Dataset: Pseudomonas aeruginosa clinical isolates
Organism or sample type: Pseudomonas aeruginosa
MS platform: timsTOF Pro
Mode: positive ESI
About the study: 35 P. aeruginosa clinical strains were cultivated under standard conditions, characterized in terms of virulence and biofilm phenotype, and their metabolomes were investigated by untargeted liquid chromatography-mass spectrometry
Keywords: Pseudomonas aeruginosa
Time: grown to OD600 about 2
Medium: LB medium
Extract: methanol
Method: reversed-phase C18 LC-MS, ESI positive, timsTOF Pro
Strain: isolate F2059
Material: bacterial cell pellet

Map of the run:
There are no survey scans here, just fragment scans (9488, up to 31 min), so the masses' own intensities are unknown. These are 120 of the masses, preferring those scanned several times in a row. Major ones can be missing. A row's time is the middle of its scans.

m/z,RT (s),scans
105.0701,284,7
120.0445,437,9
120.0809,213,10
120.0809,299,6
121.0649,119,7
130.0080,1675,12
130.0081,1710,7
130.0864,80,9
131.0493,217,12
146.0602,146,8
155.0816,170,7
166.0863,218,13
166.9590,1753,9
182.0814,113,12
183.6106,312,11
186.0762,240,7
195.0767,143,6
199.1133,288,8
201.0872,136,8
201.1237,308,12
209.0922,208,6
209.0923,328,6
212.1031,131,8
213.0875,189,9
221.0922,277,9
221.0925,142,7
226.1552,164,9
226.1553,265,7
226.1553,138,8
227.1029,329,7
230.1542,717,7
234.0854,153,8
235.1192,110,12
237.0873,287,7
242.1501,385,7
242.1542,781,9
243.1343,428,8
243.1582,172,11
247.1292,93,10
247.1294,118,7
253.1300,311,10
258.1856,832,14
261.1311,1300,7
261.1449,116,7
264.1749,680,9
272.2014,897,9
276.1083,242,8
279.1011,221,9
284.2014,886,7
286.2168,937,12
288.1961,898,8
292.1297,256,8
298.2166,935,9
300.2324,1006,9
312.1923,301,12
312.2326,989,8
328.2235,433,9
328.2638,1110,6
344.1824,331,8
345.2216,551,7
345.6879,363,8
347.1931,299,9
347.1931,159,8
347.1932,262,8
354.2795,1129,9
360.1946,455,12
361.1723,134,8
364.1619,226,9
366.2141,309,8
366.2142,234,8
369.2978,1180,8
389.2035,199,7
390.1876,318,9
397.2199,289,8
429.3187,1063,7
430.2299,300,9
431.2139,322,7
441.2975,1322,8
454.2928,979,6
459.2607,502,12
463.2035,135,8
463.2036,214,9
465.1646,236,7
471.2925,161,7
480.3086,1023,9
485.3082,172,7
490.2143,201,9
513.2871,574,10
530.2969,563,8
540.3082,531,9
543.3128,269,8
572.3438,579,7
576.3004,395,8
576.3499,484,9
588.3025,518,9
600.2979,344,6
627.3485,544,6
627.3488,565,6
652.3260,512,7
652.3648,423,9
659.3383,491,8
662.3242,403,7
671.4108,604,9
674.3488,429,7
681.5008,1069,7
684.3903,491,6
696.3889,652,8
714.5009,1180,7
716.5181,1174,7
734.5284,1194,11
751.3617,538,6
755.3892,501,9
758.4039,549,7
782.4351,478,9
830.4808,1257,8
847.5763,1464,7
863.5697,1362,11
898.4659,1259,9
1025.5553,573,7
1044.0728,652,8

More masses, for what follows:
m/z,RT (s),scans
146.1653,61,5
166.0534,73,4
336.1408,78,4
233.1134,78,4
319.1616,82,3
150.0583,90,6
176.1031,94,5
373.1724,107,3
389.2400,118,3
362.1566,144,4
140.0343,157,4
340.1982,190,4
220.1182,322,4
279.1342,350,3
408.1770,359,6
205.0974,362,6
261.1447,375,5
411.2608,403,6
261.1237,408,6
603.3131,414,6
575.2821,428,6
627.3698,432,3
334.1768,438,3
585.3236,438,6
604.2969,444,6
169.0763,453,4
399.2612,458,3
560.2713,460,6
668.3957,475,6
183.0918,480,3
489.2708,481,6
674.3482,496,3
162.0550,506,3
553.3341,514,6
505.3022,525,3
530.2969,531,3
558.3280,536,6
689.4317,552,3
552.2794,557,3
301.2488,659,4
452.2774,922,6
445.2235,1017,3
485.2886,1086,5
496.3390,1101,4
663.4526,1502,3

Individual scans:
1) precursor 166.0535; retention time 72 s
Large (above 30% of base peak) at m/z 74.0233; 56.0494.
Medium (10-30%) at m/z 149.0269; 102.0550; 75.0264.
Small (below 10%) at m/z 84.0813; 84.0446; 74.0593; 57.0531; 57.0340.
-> Putatively Methionine sulfoxide (C5H11NO3S, [M+H]+): C[S+]([O-])CCC(N)C(=O)O. (Carboxylic acids and derivatives).
Peak assignments:
- 56.0494 = C3H6N+
- 57.0340 = C3H5O+
- 74.0233 = C2H4NO2+
- 74.0593 = C3H8NO+
- 84.0446 = C4H6NO+
- 102.0550 = C4H8NO2+ (piece *CCC(N)C(=O)O)
- 149.0269 = C5H9O3S+

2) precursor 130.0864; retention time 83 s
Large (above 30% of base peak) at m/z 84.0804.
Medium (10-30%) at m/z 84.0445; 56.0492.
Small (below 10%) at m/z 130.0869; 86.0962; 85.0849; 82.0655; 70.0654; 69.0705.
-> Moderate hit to Pipecolic acid, O=C(O)C1CCCCN1; C6H11NO2 as [M+H]+. The formula is firmer than the structure. Ambiguous: cycloleucine (NC1(C(=O)O)CCCC1) fits too. Belongs to Organic acids and derivatives / Carboxylic acids and derivatives.
Peak assignments:
- 56.0492 = C3H6N+
- 82.0655 = C5H8N+
- 84.0804 = C5H10N+
- 130.0869 = C6H12NO2+ (precursor)

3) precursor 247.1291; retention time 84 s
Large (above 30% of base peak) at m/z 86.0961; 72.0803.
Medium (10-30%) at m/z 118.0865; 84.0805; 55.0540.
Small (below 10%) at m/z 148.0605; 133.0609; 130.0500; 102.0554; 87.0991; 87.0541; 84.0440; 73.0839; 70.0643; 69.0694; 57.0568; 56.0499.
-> Tentative: Val-Glu (C10H18N2O5, [M+H]+), CC(C)C(N)C(=O)NC(CCC(=O)O)C(=O)O, or a close isomer. Belongs to Carboxylic acids and derivatives.
Peak assignments:
- 55.0540 = C4H7+
- 72.0803 = C4H10N+
- 84.0440 = C4H6NO+
- 102.0554 = C4H8NO2+
- 130.0500 = C5H8NO3+
- 148.0605 = C5H10NO4+

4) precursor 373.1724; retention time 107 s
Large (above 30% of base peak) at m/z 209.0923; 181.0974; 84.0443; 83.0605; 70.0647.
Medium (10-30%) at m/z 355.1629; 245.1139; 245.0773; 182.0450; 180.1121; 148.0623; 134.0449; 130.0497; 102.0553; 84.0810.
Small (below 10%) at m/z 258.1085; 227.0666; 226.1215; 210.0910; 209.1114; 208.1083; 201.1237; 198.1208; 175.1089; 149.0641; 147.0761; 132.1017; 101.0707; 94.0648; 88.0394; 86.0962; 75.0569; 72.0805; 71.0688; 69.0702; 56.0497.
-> [M+H]+ of C15H24N4O7; a weak lead is Gln-Pro-Glu, NC(=O)CCC(N)C(=O)N1CCCC1C(=O)NC(CCC(=O)O)C(=O)O or something close to it. Estimated probability 0.51.
Peak assignments:
- 56.0497 = C3H6N+
- 69.0702 = C5H9+
- 70.0647 = C4H8N+
- 72.0805 = C4H10N+
- 83.0605 = C4H7N2+
- 84.0443 = C4H6NO+
- 84.0810 = C5H10N+
- 86.0962 = C5H12N+
- 94.0648 = C6H8N+
- 101.0707 = C4H9N2O+
- 102.0553 = C4H8NO2+
- 130.0497 = C5H8NO3+
- 132.1017 = C6H14NO2+
- 134.0449 = C4H8NO4+
- 147.0761 = C5H11N2O3+
- 148.0623 = C8H8N2O+•
- 175.1089 = C7H15N2O3+
- 181.0974 = C9H13N2O2+
- 182.0450 = C8H8NO4+
- 201.1237 = C9H17N2O3+
- 208.1083 = C10H14N3O2+
- 209.0923 = C10H13N2O3+
- 210.0910 = C14H12NO+
- 227.0666 = C9H11N2O5+
- 245.0773 = C9H13N2O6+
- 245.1139 = C10H17N2O5+
- 258.1085 = C10H16N3O5+
- 355.1629 = C15H23N4O6+
Chance of each structure for C15H24N4O7 [M+H]+:
- Gln-Pro-Glu, NC(=O)CCC(N)C(=O)N1CCCC1C(=O)NC(CCC(=O)O)C(=O)O 37%
- not listed 63%

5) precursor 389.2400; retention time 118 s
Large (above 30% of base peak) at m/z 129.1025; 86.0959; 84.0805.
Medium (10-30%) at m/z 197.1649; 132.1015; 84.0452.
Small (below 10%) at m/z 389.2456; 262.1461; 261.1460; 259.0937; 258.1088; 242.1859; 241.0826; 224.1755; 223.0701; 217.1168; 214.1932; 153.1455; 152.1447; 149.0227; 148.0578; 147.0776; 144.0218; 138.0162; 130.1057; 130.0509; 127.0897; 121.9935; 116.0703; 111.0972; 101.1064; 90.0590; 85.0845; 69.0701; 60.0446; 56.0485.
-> [M+H]+ of C17H32N4O6; a weak lead is Lys-Ile-Glu, CCC(C)C(NC(=O)C(N)CCCCN)C(=O)NC(CCC(=O)O)C(=O)O or something close to it. Estimated probability 0.51. Class: Polypeptides.
Peak assignments:
- 69.0701 = C5H9+
- 84.0452 = C4H6NO+
- 84.0805 = C5H10N+
- 86.0959 = C5H12N+
- 129.1025 = C6H13N2O+
- 130.0509 = C5H8NO3+
- 132.1015 = C6H14NO2+
- 197.1649 = C11H21N2O+
- 242.1859 = C12H24N3O2+
- 261.1460 = C11H21N2O5+
Chance of each structure for C17H32N4O6 [M+H]+:
- Lys-Ile-Glu, CCC(C)C(NC(=O)C(N)CCCCN)C(=O)NC(CCC(=O)O)C(=O)O 29%
- Lys-Leu-Glu, CC(C)CC(NC(=O)C(N)CCCCN)C(=O)NC(CCC(=O)O)C(=O)O 9%
- not listed 62%

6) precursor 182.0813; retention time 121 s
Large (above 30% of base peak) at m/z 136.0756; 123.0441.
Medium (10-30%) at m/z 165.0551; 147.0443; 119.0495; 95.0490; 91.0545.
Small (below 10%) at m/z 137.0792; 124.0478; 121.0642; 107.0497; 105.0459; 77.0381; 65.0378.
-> Neutral formula C9H11NO3 ([M+H]+); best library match Tyrosine, SMILES NC(Cc1ccc(O)cc1)C(=O)O.
Peak assignments:
- 65.0378 = C5H5+
- 77.0381 = C6H5+
- 91.0545 = C7H7+
- 95.0490 = C6H7O+
- 107.0497 = C7H7O+
- 119.0495 = C8H7O+
- 121.0642 = C8H9O+
- 123.0441 = C7H7O2+
- 136.0756 = C8H10NO+
- 147.0443 = C9H7O2+
- 165.0551 = C9H9O3+

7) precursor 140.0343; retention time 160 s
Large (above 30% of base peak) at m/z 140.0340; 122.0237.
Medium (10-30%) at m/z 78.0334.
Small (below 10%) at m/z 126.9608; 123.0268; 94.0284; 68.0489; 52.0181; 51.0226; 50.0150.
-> Putatively 6-hydroxynicotinate (C6H5NO3, [M+H]+): O=C(O)c1ccc(O)nc1. Belongs to Organoheterocyclic compounds > Pyridines and derivatives.
Peak assignments:
- 51.0226 = C4H3+
- 52.0181 = C3H2N+
- 68.0489 = C4H6N+
- 78.0334 = C5H4N+
- 94.0284 = C5H4NO+
- 122.0237 = C6H4NO2+
- 140.0340 = C6H6NO3+ (precursor)

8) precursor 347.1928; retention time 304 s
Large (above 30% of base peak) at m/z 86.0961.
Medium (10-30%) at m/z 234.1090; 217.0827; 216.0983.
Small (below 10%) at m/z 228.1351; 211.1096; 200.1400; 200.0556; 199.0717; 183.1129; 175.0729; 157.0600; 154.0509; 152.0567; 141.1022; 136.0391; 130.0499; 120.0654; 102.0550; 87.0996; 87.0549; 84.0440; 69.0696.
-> [M+H]+ of C14H26N4O6; a weak lead is Ile-Asn-Thr, CCC(C)C(N)C(=O)NC(CC(N)=O)C(=O)NC(C(=O)O)C(C)O or something close to it. Estimated probability 0.52. Class: Polypeptides.
Peak assignments:
- 69.0696 = C5H9+
- 84.0440 = C4H6NO+
- 86.0961 = C5H12N+
- 87.0549 = C3H7N2O+
- 120.0654 = C4H10NO3+
- 130.0499 = C5H8NO3+
- 141.1022 = C7H13N2O+
- 183.1129 = C9H15N2O2+
- 200.0556 = C8H10NO5+
- 200.1400 = C9H18N3O2+
- 216.0983 = C8H14N3O4+
- 217.0827 = C8H13N2O5+
- 228.1351 = C10H18N3O3+
- 234.1090 = C8H16N3O5+
Chance of each structure for C14H26N4O6 [M+H]+:
- Ile-Asn-Thr, CCC(C)C(N)C(=O)NC(CC(N)=O)C(=O)NC(C(=O)O)C(C)O 42%
- Leu-Asn-Thr, CC(C)CC(N)C(=O)NC(CC(N)=O)C(=O)NC(C(=O)O)C(C)O 7%
- not listed 51%

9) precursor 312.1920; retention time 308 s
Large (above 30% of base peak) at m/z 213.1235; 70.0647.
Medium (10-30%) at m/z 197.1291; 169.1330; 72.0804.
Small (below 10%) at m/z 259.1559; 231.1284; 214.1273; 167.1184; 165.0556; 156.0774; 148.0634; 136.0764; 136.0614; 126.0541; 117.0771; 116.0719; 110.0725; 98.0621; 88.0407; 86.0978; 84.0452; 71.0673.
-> Level 3: C15H25N3O4 | [M+H]+ | Val-pro-pro or isomer | C1CCC(C(=O)O)N1C(=O)C1CCCN1C(=O)C(N)C(C)C.
Peak assignments:
- 70.0647 = C4H8N+
- 72.0804 = C4H10N+
- 169.1330 = C9H17N2O+
- 197.1291 = C10H17N2O2+
- 213.1235 = C10H17N2O3+

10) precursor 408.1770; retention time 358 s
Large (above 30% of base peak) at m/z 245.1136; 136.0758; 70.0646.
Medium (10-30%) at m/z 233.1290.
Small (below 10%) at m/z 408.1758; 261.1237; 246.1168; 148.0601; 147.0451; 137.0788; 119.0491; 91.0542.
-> Likely Tyr-Pro-Glu, NC(Cc1ccc(O)cc1)C(=O)N1CCCC1C(=O)NC(CCC(=O)O)C(=O)O or a close isomer (C19H25N3O7, [M+H]+). Estimated probability 0.77. Class: Polypeptides.
Peak assignments:
- 70.0646 = C4H8N+
- 91.0542 = C7H7+
- 136.0758 = C8H10NO+
- 233.1290 = C13H17N2O2+
- 245.1136 = C10H17N2O5+
- 408.1758 = C19H26N3O7+ (precursor)

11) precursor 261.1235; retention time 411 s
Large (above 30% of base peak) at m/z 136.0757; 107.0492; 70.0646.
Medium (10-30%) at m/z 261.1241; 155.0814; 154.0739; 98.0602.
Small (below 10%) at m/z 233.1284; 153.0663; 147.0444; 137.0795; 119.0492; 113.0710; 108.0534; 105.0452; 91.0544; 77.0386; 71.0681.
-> [M+H]+, C14H16N2O3, O=C1C(Cc2ccc(O)cc2)N=C(O)C2CCCN12, cyclo(tyrosyl-prolyl) [level 2]. (Organic acids and derivatives / Carboxylic acids and derivatives).
Peak assignments:
- 70.0646 = C4H8N+ pyrrolinium (proline/pyrrolidine immonium)
- 98.0602 = C5H8NO+
- 107.0492 = C7H7O+ hydroxybenzyl
- 113.0710 = C5H9N2O+
- 119.0492 = C8H7O+
- 136.0757 = C8H10NO+ tyrosine immonium
- 147.0444 = C9H7O2+
- 154.0739 = C7H10N2O2+•
- 155.0814 = C7H11N2O2+ (piece *C1N=C(O)C2CCCN2C1=O)
- 233.1284 = C13H17N2O2+
- 261.1241 = C14H17N2O3+ (precursor)

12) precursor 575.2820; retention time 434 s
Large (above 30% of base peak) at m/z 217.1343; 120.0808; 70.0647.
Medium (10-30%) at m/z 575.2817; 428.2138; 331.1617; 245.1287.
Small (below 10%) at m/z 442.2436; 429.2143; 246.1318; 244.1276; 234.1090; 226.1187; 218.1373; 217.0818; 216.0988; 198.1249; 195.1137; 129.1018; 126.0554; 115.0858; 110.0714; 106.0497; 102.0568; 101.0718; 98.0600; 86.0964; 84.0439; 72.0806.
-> Likely NC(=O)CCC(NC(=O)C1CCCN1C(=O)C1CCCN1C(=O)C(N)Cc1ccccc1)C(=O)NC(CO)C(=O)O or a close isomer (C27H38N6O8, [M+H]+). Estimated probability 0.72. Class: Polypeptides.
Peak assignments:
- 70.0647 = C4H8N+
- 84.0439 = C4H6NO+
- 86.0964 = C5H12N+
- 98.0600 = C5H8NO+
- 120.0808 = C8H10N+
- 126.0554 = C6H8NO2+
- 216.0988 = C8H14N3O4+
- 217.1343 = C13H17N2O+
- 226.1187 = C10H16N3O3+
- 234.1090 = C8H16N3O5+
- 245.1287 = C14H17N2O2+
- 331.1617 = C13H23N4O6+
- 428.2138 = C18H30N5O7+
- 575.2817 = C27H39N6O8+ (precursor)

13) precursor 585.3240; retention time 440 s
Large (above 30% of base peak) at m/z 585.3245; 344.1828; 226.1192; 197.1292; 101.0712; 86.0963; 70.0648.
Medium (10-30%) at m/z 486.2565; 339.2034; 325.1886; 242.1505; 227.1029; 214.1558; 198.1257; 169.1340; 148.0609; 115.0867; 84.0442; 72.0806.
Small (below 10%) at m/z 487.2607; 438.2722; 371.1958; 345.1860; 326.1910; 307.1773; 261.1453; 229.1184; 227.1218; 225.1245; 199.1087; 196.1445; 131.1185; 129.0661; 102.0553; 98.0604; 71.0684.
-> [M+H]+ of C26H44N6O9; a weak lead is CC(C)CC(NC(=O)C(CCC(N)=O)NC(=O)C1CCCN1C(=O)C(N)C(C)C)C(=O)NC(CCC(=O)O)C(=O)O or something close to it. Estimated probability 0.52.
Peak assignments:
- 70.0648 = C4H8N+
- 72.0806 = C4H10N+
- 84.0442 = C4H6NO+
- 86.0963 = C5H12N+
- 98.0604 = C5H8NO+
- 101.0712 = C4H9N2O+
- 102.0553 = C4H8NO2+
- 115.0867 = C5H11N2O+
- 129.0661 = C5H9N2O2+
- 131.1185 = C6H15N2O+
- 148.0609 = C5H10NO4+
- 169.1340 = C9H17N2O+
- 196.1445 = C10H18N3O+
- 197.1292 = C10H17N2O2+
- 199.1087 = C9H15N2O3+
- 214.1558 = C10H20N3O2+
- 225.1245 = C11H17N2O3+
- 226.1192 = C10H16N3O3+
- 227.1029 = C10H15N2O4+
- 229.1184 = C10H17N2O4+
- 242.1505 = C11H20N3O3+
- 307.1773 = C15H23N4O3+
- 339.2034 = C16H27N4O4+
- 344.1828 = C15H26N3O6+
- 486.2565 = C21H36N5O8+
- 585.3245 = C26H45N6O9+ (precursor)
Chance of each structure for C26H44N6O9 [M+H]+:
- CC(C)CC(NC(=O)C(CCC(N)=O)NC(=O)C1CCCN1C(=O)C(N)C(C)C)C(=O)NC(CCC(=O)O)C(=O)O 13%
- not listed 87%

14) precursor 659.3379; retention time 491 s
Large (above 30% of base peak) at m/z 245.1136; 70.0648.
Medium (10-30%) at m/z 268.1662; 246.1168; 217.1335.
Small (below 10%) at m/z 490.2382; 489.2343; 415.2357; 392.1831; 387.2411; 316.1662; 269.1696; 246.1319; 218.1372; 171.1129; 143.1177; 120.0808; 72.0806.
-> Likely CC(NC(=O)C(N)C(C)C)C(=O)N1CCCC1C(=O)NC(Cc1ccccc1)C(=O)N1CCCC1C(=O)NC(CCC(=O)O)C(=O)O or a close isomer (C32H46N6O9, [M+H]+). Estimated probability 0.73.
Peak assignments:
- 70.0648 = C4H8N+
- 72.0806 = C4H10N+
- 120.0808 = C8H10N+
- 217.1335 = C13H17N2O+
- 245.1136 = C10H17N2O5+
- 268.1662 = C13H22N3O3+
- 489.2343 = C24H33N4O7+

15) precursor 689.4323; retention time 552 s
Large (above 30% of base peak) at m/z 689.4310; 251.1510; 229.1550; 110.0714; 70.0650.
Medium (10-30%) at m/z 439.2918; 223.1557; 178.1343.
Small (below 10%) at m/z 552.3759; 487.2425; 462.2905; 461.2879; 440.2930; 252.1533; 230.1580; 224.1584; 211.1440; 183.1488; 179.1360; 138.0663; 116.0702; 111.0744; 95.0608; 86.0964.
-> [M+H]+ of C34H56N8O7; a weak lead is CC(C)CC(NC(=O)C1CCCN1C(=O)C(CC(C)C)NC(=O)C1CCCN1C(=O)C(CC(C)C)NC(=O)C(N)Cc1cnc[nH]1)C(=O)O or something close to it. Estimated probability 0.51.
Peak assignments:
- 70.0650 = C4H8N+
- 86.0964 = C5H12N+
- 95.0608 = C5H7N2+
- 110.0714 = C5H8N3+
- 178.1343 = C10H16N3+
- 183.1488 = C10H19N2O+
- 211.1440 = C11H19N2O2+
- 223.1557 = C11H19N4O+
- 229.1550 = C11H21N2O3+
- 251.1510 = C12H19N4O2+
- 461.2879 = C23H37N6O4+
- 689.4310 = C34H57N8O7+ (precursor)
Chance of each structure for C34H56N8O7 [M+H]+:
- CC(C)CC(NC(=O)C1CCCN1C(=O)C(CC(C)C)NC(=O)C1CCCN1C(=O)C(CC(C)C)NC(=O)C(N)Cc1cnc[nH]1)C(=O)O 31%
- CC(C)CC(N)C(=O)NC(Cc1cnc[nH]1)C(=O)NC(CC(C)C)C(=O)N1CCCC1C(=O)NC(CC(C)C)C(=O)N1CCCC1C(=O)O 4%
- not listed 65%

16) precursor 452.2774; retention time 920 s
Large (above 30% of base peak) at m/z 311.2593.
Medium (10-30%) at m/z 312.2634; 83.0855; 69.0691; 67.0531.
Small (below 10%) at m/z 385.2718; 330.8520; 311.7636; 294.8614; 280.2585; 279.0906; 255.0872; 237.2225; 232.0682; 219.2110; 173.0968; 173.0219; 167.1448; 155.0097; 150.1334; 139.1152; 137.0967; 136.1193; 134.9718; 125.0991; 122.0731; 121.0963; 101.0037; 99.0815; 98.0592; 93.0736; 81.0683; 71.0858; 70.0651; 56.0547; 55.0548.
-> LPE 16:1, C21H42NO7P, [M+H]+; lysophosphatidylethanolamine by its class-specific fragments.
Peak assignments:
- 55.0548 = C4H7+
- 69.0691 = C5H9+
- 70.0651 = C4H8N+
- 71.0858 = C5H11+
- 83.0855 = C6H11+
- 98.0592 = C5H8NO+
- 99.0815 = C6H11O+
- 173.0219 = C3H10O6P+
- 219.2110 = C16H27+
- 237.2225 = C16H29O+
- 311.2593 = C19H35O3+

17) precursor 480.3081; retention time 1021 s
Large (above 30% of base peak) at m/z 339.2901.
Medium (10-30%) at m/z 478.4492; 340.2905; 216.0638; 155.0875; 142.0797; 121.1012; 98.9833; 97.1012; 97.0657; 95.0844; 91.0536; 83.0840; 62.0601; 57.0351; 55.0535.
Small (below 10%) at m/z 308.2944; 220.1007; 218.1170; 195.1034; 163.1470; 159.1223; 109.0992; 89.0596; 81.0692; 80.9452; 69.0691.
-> Fragments are those of a lysophosphatidylethanolamine. Mass fits LPE 18:1, C23H46NO7P, as [M+H]+.
Peak assignments:
- 55.0535 = C4H7+
- 62.0601 = C2H8NO+
- 69.0691 = C5H9+
- 81.0692 = C6H9+
- 89.0596 = C4H9O2+
- 91.0536 = C7H7+
- 97.0657 = C6H9O+
- 97.1012 = C7H13+
- 121.1012 = C9H13+
- 216.0638 = C5H15NO6P+
- 218.1170 = C13H16NO2+
- 308.2944 = C20H38NO+
- 339.2901 = C21H39O3+

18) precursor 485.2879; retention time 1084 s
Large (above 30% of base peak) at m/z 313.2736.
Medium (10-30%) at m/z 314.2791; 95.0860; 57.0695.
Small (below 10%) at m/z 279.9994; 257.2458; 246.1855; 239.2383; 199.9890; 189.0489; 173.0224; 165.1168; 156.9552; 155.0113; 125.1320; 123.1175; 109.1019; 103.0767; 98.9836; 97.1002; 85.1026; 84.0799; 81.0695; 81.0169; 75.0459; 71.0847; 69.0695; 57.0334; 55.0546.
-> [M+H]+ of C22H45O9P. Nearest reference: LPG 16:0; the fit is partial.
Peak assignments:
- 109.1019 = C8H13+
- 155.0113 = C3H8O5P+
- 239.2383 = C16H31O+
- 313.2736 = C19H37O3+

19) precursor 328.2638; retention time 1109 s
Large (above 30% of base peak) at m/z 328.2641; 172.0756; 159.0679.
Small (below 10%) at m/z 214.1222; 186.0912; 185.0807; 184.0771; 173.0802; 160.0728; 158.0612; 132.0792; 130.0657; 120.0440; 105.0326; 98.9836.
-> [M+H]+ of C22H33NO; a weak lead is 2-Tridecyl-1H-quinolin-4-one, CCCCCCCCCCCCCc1cc(=O)c2ccccc2[nH]1 or something close to it. Estimated probability 0.67. Class: Quinolines and derivatives.
Peak assignments:
- 120.0440 = C7H6NO+
- 130.0657 = C9H8N+
- 158.0612 = C10H8NO+
- 159.0679 = C10H9NO+•
- 172.0756 = C11H10NO+
- 186.0912 = C12H12NO+
- 214.1222 = C14H16NO+
- 328.2641 = C22H34NO+ (precursor)

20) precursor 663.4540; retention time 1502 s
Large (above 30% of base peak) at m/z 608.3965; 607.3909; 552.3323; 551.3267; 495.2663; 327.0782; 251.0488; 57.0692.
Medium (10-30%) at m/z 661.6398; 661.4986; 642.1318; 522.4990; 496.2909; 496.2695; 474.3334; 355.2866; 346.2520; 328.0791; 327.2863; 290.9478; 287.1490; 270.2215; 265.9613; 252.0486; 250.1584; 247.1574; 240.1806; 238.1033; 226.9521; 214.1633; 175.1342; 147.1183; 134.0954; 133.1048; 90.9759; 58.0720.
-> [M+H]+ of C42H63O4P; a weak lead is Tris(2,4-di-tert-butylphenyl)phosphate, CC(C)(C)c1ccc(OP(=O)(Oc2ccc(C(C)(C)C)cc2C(C)(C)C)Oc2ccc(C(C)(C)C)cc2C(C)(C)C)c(C(C)(C)C)c1 or something close to it.

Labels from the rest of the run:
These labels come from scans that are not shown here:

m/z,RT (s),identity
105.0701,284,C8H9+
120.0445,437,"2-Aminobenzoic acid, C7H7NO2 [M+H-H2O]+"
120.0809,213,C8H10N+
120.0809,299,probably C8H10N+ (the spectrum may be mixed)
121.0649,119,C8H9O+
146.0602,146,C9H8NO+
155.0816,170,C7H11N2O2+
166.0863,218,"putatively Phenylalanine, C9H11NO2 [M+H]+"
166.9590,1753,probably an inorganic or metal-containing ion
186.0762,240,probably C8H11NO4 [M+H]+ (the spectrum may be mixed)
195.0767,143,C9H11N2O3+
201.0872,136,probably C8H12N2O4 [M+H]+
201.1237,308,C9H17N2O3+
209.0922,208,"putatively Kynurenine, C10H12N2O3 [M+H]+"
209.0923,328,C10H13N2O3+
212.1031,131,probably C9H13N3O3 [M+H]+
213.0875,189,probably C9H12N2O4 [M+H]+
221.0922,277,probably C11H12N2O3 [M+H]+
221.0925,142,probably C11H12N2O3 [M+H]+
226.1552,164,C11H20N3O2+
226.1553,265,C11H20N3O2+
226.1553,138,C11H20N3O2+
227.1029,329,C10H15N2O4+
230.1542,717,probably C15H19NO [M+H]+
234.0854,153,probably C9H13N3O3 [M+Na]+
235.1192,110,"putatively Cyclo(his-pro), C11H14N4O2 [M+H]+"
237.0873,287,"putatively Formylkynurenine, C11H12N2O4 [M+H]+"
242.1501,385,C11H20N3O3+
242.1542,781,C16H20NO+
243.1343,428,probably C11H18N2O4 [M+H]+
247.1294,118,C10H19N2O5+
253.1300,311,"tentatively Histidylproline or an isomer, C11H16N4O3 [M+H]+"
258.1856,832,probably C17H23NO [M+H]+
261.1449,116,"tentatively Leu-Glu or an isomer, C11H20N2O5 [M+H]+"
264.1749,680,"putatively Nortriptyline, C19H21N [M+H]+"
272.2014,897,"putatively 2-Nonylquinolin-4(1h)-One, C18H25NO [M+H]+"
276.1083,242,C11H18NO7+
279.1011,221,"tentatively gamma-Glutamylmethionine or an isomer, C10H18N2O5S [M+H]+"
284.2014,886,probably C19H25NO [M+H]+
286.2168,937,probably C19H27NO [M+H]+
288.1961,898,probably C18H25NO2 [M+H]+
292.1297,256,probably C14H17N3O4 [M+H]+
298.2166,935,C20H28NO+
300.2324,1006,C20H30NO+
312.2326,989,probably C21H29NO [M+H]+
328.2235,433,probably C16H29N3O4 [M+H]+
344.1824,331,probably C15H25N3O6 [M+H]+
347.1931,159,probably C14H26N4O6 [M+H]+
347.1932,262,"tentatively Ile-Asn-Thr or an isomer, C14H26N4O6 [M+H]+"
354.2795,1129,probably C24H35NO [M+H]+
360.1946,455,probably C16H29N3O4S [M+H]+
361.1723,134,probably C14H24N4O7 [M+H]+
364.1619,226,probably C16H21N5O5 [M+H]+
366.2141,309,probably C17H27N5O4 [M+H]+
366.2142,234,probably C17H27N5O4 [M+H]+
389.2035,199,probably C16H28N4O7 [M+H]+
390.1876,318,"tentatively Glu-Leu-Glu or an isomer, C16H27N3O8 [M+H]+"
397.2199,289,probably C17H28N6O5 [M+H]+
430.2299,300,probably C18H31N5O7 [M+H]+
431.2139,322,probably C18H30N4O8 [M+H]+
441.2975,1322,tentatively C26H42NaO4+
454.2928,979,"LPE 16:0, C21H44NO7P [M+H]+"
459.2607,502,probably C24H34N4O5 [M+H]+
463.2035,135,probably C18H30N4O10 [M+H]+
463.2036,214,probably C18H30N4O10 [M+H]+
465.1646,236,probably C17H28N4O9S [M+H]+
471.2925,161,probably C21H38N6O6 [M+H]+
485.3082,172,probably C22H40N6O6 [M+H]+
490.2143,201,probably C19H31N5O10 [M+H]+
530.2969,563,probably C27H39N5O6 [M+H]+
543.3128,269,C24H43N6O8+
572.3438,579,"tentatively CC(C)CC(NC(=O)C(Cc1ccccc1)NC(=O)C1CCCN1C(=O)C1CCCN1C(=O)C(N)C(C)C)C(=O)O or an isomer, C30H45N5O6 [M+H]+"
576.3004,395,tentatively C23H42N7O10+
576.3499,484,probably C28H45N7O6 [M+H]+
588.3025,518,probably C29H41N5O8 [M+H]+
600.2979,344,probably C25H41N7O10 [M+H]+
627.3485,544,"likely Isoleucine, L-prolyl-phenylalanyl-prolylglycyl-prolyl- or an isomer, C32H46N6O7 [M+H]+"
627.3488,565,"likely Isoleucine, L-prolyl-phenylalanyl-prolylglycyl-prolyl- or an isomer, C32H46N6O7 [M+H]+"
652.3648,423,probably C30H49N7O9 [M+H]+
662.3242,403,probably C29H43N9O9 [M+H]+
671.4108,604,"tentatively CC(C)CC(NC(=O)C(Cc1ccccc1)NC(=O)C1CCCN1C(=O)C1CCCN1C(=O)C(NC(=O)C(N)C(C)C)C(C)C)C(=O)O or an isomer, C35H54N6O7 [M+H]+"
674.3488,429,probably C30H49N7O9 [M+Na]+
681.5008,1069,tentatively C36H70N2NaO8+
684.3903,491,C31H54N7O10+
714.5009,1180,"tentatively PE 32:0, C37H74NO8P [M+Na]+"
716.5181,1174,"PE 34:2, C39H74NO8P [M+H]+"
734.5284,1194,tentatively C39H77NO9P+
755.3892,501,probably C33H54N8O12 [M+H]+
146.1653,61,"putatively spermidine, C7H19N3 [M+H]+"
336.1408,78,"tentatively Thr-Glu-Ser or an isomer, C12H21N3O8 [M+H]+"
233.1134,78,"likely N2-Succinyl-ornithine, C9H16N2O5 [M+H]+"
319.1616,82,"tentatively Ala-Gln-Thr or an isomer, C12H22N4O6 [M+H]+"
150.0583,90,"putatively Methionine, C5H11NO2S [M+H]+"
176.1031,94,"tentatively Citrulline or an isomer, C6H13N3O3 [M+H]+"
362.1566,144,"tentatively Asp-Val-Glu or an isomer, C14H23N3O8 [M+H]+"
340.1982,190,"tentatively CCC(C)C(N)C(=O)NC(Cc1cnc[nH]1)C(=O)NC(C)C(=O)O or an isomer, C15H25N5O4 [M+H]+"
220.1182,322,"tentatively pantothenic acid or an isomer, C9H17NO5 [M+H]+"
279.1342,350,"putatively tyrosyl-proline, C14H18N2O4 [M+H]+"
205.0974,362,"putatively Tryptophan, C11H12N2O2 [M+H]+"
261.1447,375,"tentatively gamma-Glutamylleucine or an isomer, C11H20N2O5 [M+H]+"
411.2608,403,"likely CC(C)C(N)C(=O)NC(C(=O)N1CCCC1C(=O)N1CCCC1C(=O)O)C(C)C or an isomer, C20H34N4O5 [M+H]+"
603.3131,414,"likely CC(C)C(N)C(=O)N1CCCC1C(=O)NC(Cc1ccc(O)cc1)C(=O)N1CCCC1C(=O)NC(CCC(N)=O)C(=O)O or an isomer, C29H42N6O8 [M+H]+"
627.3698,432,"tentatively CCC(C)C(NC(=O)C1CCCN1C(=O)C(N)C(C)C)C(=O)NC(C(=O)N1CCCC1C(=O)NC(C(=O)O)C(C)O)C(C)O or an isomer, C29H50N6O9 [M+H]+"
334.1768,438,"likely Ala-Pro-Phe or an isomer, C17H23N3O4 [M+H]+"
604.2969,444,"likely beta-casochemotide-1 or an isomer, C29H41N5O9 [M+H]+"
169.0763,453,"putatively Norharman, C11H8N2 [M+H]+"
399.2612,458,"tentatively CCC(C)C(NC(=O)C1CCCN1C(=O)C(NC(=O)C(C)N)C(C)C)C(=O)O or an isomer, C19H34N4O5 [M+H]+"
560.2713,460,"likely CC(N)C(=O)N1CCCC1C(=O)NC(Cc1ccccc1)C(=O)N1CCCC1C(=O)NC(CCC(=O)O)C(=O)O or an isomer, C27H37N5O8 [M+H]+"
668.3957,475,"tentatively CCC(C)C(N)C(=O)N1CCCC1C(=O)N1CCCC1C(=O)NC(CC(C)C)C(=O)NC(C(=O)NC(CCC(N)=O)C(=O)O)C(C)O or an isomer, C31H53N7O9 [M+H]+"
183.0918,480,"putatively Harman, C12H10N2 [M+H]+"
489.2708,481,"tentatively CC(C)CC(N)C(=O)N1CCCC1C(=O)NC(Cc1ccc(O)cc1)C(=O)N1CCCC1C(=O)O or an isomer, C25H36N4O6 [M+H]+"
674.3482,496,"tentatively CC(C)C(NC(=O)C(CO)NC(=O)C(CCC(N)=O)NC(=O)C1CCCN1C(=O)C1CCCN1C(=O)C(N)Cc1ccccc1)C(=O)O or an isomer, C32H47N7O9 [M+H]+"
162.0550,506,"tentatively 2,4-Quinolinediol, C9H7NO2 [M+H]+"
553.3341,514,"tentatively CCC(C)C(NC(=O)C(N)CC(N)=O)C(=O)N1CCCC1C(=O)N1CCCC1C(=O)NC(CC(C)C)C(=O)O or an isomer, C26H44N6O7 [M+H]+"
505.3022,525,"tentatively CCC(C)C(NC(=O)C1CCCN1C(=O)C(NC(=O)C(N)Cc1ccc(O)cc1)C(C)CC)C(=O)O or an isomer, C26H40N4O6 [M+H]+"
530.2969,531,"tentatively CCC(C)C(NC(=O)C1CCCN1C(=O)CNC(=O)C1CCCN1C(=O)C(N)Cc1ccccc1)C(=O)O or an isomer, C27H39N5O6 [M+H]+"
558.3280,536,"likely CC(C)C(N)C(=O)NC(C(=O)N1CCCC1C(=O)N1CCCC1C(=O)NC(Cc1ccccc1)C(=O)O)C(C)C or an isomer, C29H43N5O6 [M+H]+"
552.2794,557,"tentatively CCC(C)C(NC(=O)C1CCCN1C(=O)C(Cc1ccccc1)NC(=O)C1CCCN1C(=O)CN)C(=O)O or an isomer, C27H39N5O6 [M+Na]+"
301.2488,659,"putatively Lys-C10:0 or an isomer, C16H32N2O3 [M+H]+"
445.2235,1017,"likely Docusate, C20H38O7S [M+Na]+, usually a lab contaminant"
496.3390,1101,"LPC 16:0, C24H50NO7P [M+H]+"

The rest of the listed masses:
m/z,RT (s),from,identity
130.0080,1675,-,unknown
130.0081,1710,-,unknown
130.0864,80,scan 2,"tentatively Pipecolic acid or an isomer, C6H11NO2 [M+H]+"
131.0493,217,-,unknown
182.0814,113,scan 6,"putatively Tyrosine, C9H11NO3 [M+H]+"
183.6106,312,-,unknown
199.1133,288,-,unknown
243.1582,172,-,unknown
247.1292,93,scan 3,"tentatively Val-Glu or an isomer, C10H18N2O5 [M+H]+"
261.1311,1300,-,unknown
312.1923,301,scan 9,"tentatively Val-pro-pro or an isomer, C15H25N3O4 [M+H]+"
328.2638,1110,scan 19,"tentatively 2-Tridecyl-1H-quinolin-4-one or an isomer, C22H33NO [M+H]+"
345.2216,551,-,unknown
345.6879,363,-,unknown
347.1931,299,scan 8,"tentatively Ile-Asn-Thr or an isomer, C14H26N4O6 [M+H]+"
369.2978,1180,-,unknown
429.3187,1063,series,"likely a PEG-type polymer or detergent, in a series 44.026 Da apart in neutral mass"
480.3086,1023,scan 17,"LPE 18:1, C23H46NO7P [M+H]+"
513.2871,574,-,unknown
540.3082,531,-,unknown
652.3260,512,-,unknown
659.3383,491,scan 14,"likely CC(NC(=O)C(N)C(C)C)C(=O)N1CCCC1C(=O)NC(Cc1ccccc1)C(=O)N1CCCC1C(=O)NC(CCC(=O)O)C(=O)O or an isomer, C32H46N6O9 [M+H]+"
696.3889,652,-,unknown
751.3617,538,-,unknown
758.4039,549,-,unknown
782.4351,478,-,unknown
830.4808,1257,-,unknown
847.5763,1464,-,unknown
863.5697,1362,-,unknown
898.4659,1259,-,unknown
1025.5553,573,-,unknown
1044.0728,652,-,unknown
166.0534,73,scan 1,"putatively Methionine sulfoxide, C5H11NO3S [M+H]+"
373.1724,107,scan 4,"tentatively Gln-Pro-Glu or an isomer, C15H24N4O7 [M+H]+"
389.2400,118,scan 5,"tentatively Lys-Ile-Glu or an isomer, C17H32N4O6 [M+H]+"
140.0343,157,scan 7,"putatively 6-hydroxynicotinate, C6H5NO3 [M+H]+"
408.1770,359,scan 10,"likely Tyr-Pro-Glu or an isomer, C19H25N3O7 [M+H]+"
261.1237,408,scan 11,"putatively cyclo(tyrosyl-prolyl), C14H16N2O3 [M+H]+"
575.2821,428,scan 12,"likely NC(=O)CCC(NC(=O)C1CCCN1C(=O)C1CCCN1C(=O)C(N)Cc1ccccc1)C(=O)NC(CO)C(=O)O or an isomer, C27H38N6O8 [M+H]+"
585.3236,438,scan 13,"tentatively CC(C)CC(NC(=O)C(CCC(N)=O)NC(=O)C1CCCN1C(=O)C(N)C(C)C)C(=O)NC(CCC(=O)O)C(=O)O or an isomer, C26H44N6O9 [M+H]+"
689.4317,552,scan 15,"tentatively CC(C)CC(NC(=O)C1CCCN1C(=O)C(CC(C)C)NC(=O)C1CCCN1C(=O)C(CC(C)C)NC(=O)C(N)Cc1cnc[nH]1)C(=O)O or an isomer, C34H56N8O7 [M+H]+"
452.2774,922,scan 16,"LPE 16:1, C21H42NO7P [M+H]+"
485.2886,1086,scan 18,"tentatively LPG 16:0 or an isomer, C22H45O9P [M+H]+"
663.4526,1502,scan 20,"tentatively Tris(2,4-di-tert-butylphenyl)phosphate or an isomer, C42H63O4P [M+H]+, usually a lab contaminant"

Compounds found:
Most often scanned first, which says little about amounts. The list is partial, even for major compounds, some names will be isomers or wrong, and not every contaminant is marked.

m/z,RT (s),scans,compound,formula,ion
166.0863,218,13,putatively Phenylalanine,C9H11NO2,[M+H]+
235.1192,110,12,putatively Cyclo(his-pro),C11H14N4O2,[M+H]+
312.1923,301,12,tentatively Val-pro-pro or an isomer,C15H25N3O4,[M+H]+
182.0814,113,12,putatively Tyrosine,C9H11NO3,[M+H]+
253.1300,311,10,tentatively Histidylproline or an isomer,C11H16N4O3,[M+H]+
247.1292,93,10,tentatively Val-Glu or an isomer,C10H18N2O5,[M+H]+
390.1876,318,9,tentatively Glu-Leu-Glu or an isomer,C16H27N3O8,[M+H]+
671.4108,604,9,tentatively CC(C)CC(NC(=O)C(Cc1ccccc1)NC(=O)C1CCCN1C(=O)C1CCCN1C(=O)C(NC(=O)C(N)C(C)C)C(C)C)C(=O)O or an isomer,C35H54N6O7,[M+H]+
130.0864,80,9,tentatively Pipecolic acid or an isomer,C6H11NO2,[M+H]+
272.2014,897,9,putatively 2-Nonylquinolin-4(1h)-One,C18H25NO,[M+H]+
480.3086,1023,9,LPE 18:1,C23H46NO7P,[M+H]+
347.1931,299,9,tentatively Ile-Asn-Thr or an isomer,C14H26N4O6,[M+H]+
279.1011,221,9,tentatively gamma-Glutamylmethionine or an isomer,C10H18N2O5S,[M+H]+
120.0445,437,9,2-Aminobenzoic acid,C7H7NO2,[M+H-H2O]+
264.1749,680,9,putatively Nortriptyline,C19H21N,[M+H]+
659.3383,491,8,likely CC(NC(=O)C(N)C(C)C)C(=O)N1CCCC1C(=O)NC(Cc1ccccc1)C(=O)N1CCCC1C(=O)NC(CCC(=O)O)C(=O)O or an isomer,C32H46N6O9,[M+H]+
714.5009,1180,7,tentatively PE 32:0,C37H74NO8P,[M+Na]+
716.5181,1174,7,PE 34:2,C39H74NO8P,[M+H]+
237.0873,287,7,putatively Formylkynurenine,C11H12N2O4,[M+H]+
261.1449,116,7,tentatively Leu-Glu or an isomer,C11H20N2O5,[M+H]+
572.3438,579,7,tentatively CC(C)CC(NC(=O)C(Cc1ccccc1)NC(=O)C1CCCN1C(=O)C1CCCN1C(=O)C(N)C(C)C)C(=O)O or an isomer,C30H45N5O6,[M+H]+
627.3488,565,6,"likely Isoleucine, L-prolyl-phenylalanyl-prolylglycyl-prolyl- or an isomer",C32H46N6O7,[M+H]+
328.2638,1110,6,tentatively 2-Tridecyl-1H-quinolin-4-one or an isomer,C22H33NO,[M+H]+
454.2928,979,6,LPE 16:0,C21H44NO7P,[M+H]+
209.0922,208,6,putatively Kynurenine,C10H12N2O3,[M+H]+
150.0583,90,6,putatively Methionine,C5H11NO2S,[M+H]+
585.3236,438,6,tentatively CC(C)CC(NC(=O)C(CCC(N)=O)NC(=O)C1CCCN1C(=O)C(N)C(C)C)C(=O)NC(CCC(=O)O)C(=O)O or an isomer,C26H44N6O9,[M+H]+
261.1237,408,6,putatively cyclo(tyrosyl-prolyl),C14H16N2O3,[M+H]+
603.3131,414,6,likely CC(C)C(N)C(=O)N1CCCC1C(=O)NC(Cc1ccc(O)cc1)C(=O)N1CCCC1C(=O)NC(CCC(N)=O)C(=O)O or an isomer,C29H42N6O8,[M+H]+
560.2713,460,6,likely CC(N)C(=O)N1CCCC1C(=O)NC(Cc1ccccc1)C(=O)N1CCCC1C(=O)NC(CCC(=O)O)C(=O)O or an isomer,C27H37N5O8,[M+H]+
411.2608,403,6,likely CC(C)C(N)C(=O)NC(C(=O)N1CCCC1C(=O)N1CCCC1C(=O)O)C(C)C or an isomer,C20H34N4O5,[M+H]+
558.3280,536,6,likely CC(C)C(N)C(=O)NC(C(=O)N1CCCC1C(=O)N1CCCC1C(=O)NC(Cc1ccccc1)C(=O)O)C(C)C or an isomer,C29H43N5O6,[M+H]+
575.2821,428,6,likely NC(=O)CCC(NC(=O)C1CCCN1C(=O)C1CCCN1C(=O)C(N)Cc1ccccc1)C(=O)NC(CO)C(=O)O or an isomer,C27H38N6O8,[M+H]+
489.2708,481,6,tentatively CC(C)CC(N)C(=O)N1CCCC1C(=O)NC(Cc1ccc(O)cc1)C(=O)N1CCCC1C(=O)O or an isomer,C25H36N4O6,[M+H]+
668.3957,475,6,tentatively CCC(C)C(N)C(=O)N1CCCC1C(=O)N1CCCC1C(=O)NC(CC(C)C)C(=O)NC(C(=O)NC(CCC(N)=O)C(=O)O)C(C)O or an isomer,C31H53N7O9,[M+H]+
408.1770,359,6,likely Tyr-Pro-Glu or an isomer,C19H25N3O7,[M+H]+
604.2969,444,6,likely beta-casochemotide-1 or an isomer,C29H41N5O9,[M+H]+
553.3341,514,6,tentatively CCC(C)C(NC(=O)C(N)CC(N)=O)C(=O)N1CCCC1C(=O)N1CCCC1C(=O)NC(CC(C)C)C(=O)O or an isomer,C26H44N6O7,[M+H]+
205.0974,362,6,putatively Tryptophan,C11H12N2O2,[M+H]+
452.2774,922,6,LPE 16:1,C21H42NO7P,[M+H]+
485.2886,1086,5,tentatively LPG 16:0 or an isomer,C22H45O9P,[M+H]+
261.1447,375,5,tentatively gamma-Glutamylleucine or an isomer,C11H20N2O5,[M+H]+
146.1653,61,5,putatively spermidine,C7H19N3,[M+H]+
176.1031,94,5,tentatively Citrulline or an isomer,C6H13N3O3,[M+H]+
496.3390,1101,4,LPC 16:0,C24H50NO7P,[M+H]+
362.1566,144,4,tentatively Asp-Val-Glu or an isomer,C14H23N3O8,[M+H]+
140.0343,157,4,putatively 6-hydroxynicotinate,C6H5NO3,[M+H]+
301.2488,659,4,putatively Lys-C10:0 or an isomer,C16H32N2O3,[M+H]+
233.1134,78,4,likely N2-Succinyl-ornithine,C9H16N2O5,[M+H]+
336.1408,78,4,tentatively Thr-Glu-Ser or an isomer,C12H21N3O8,[M+H]+
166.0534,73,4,putatively Methionine sulfoxide,C5H11NO3S,[M+H]+
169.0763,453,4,putatively Norharman,C11H8N2,[M+H]+
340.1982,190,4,tentatively CCC(C)C(N)C(=O)NC(Cc1cnc[nH]1)C(=O)NC(C)C(=O)O or an isomer,C15H25N5O4,[M+H]+
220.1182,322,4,tentatively pantothenic acid or an isomer,C9H17NO5,[M+H]+
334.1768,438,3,likely Ala-Pro-Phe or an isomer,C17H23N3O4,[M+H]+
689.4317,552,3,tentatively CC(C)CC(NC(=O)C1CCCN1C(=O)C(CC(C)C)NC(=O)C1CCCN1C(=O)C(CC(C)C)NC(=O)C(N)Cc1cnc[nH]1)C(=O)O or an isomer,C34H56N8O7,[M+H]+
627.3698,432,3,tentatively CCC(C)C(NC(=O)C1CCCN1C(=O)C(N)C(C)C)C(=O)NC(C(=O)N1CCCC1C(=O)NC(C(=O)O)C(C)O)C(C)O or an isomer,C29H50N6O9,[M+H]+
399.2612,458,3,tentatively CCC(C)C(NC(=O)C1CCCN1C(=O)C(NC(=O)C(C)N)C(C)C)C(=O)O or an isomer,C19H34N4O5,[M+H]+
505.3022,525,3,tentatively CCC(C)C(NC(=O)C1CCCN1C(=O)C(NC(=O)C(N)Cc1ccc(O)cc1)C(C)CC)C(=O)O or an isomer,C26H40N4O6,[M+H]+
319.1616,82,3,tentatively Ala-Gln-Thr or an isomer,C12H22N4O6,[M+H]+
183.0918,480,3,putatively Harman,C12H10N2,[M+H]+
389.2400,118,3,tentatively Lys-Ile-Glu or an isomer,C17H32N4O6,[M+H]+
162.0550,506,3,"tentatively 2,4-Quinolinediol",C9H7NO2,[M+H]+
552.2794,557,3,tentatively CCC(C)C(NC(=O)C1CCCN1C(=O)C(Cc1ccccc1)NC(=O)C1CCCN1C(=O)CN)C(=O)O or an isomer,C27H39N5O6,[M+Na]+
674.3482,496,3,tentatively CC(C)C(NC(=O)C(CO)NC(=O)C(CCC(N)=O)NC(=O)C1CCCN1C(=O)C1CCCN1C(=O)C(N)Cc1ccccc1)C(=O)O or an isomer,C32H47N7O9,[M+H]+
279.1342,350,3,putatively tyrosyl-proline,C14H18N2O4,[M+H]+
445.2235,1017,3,"likely Docusate, usually a lab contaminant",C20H38O7S,[M+Na]+
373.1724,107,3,tentatively Gln-Pro-Glu or an isomer,C15H24N4O7,[M+H]+
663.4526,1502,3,"tentatively Tris(2,4-di-tert-butylphenyl)phosphate or an isomer, usually a lab contaminant",C42H63O4P,[M+H]+
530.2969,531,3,tentatively CCC(C)C(NC(=O)C1CCCN1C(=O)CNC(=O)C1CCCN1C(=O)C(N)Cc1ccccc1)C(=O)O or an isomer,C27H39N5O6,[M+H]+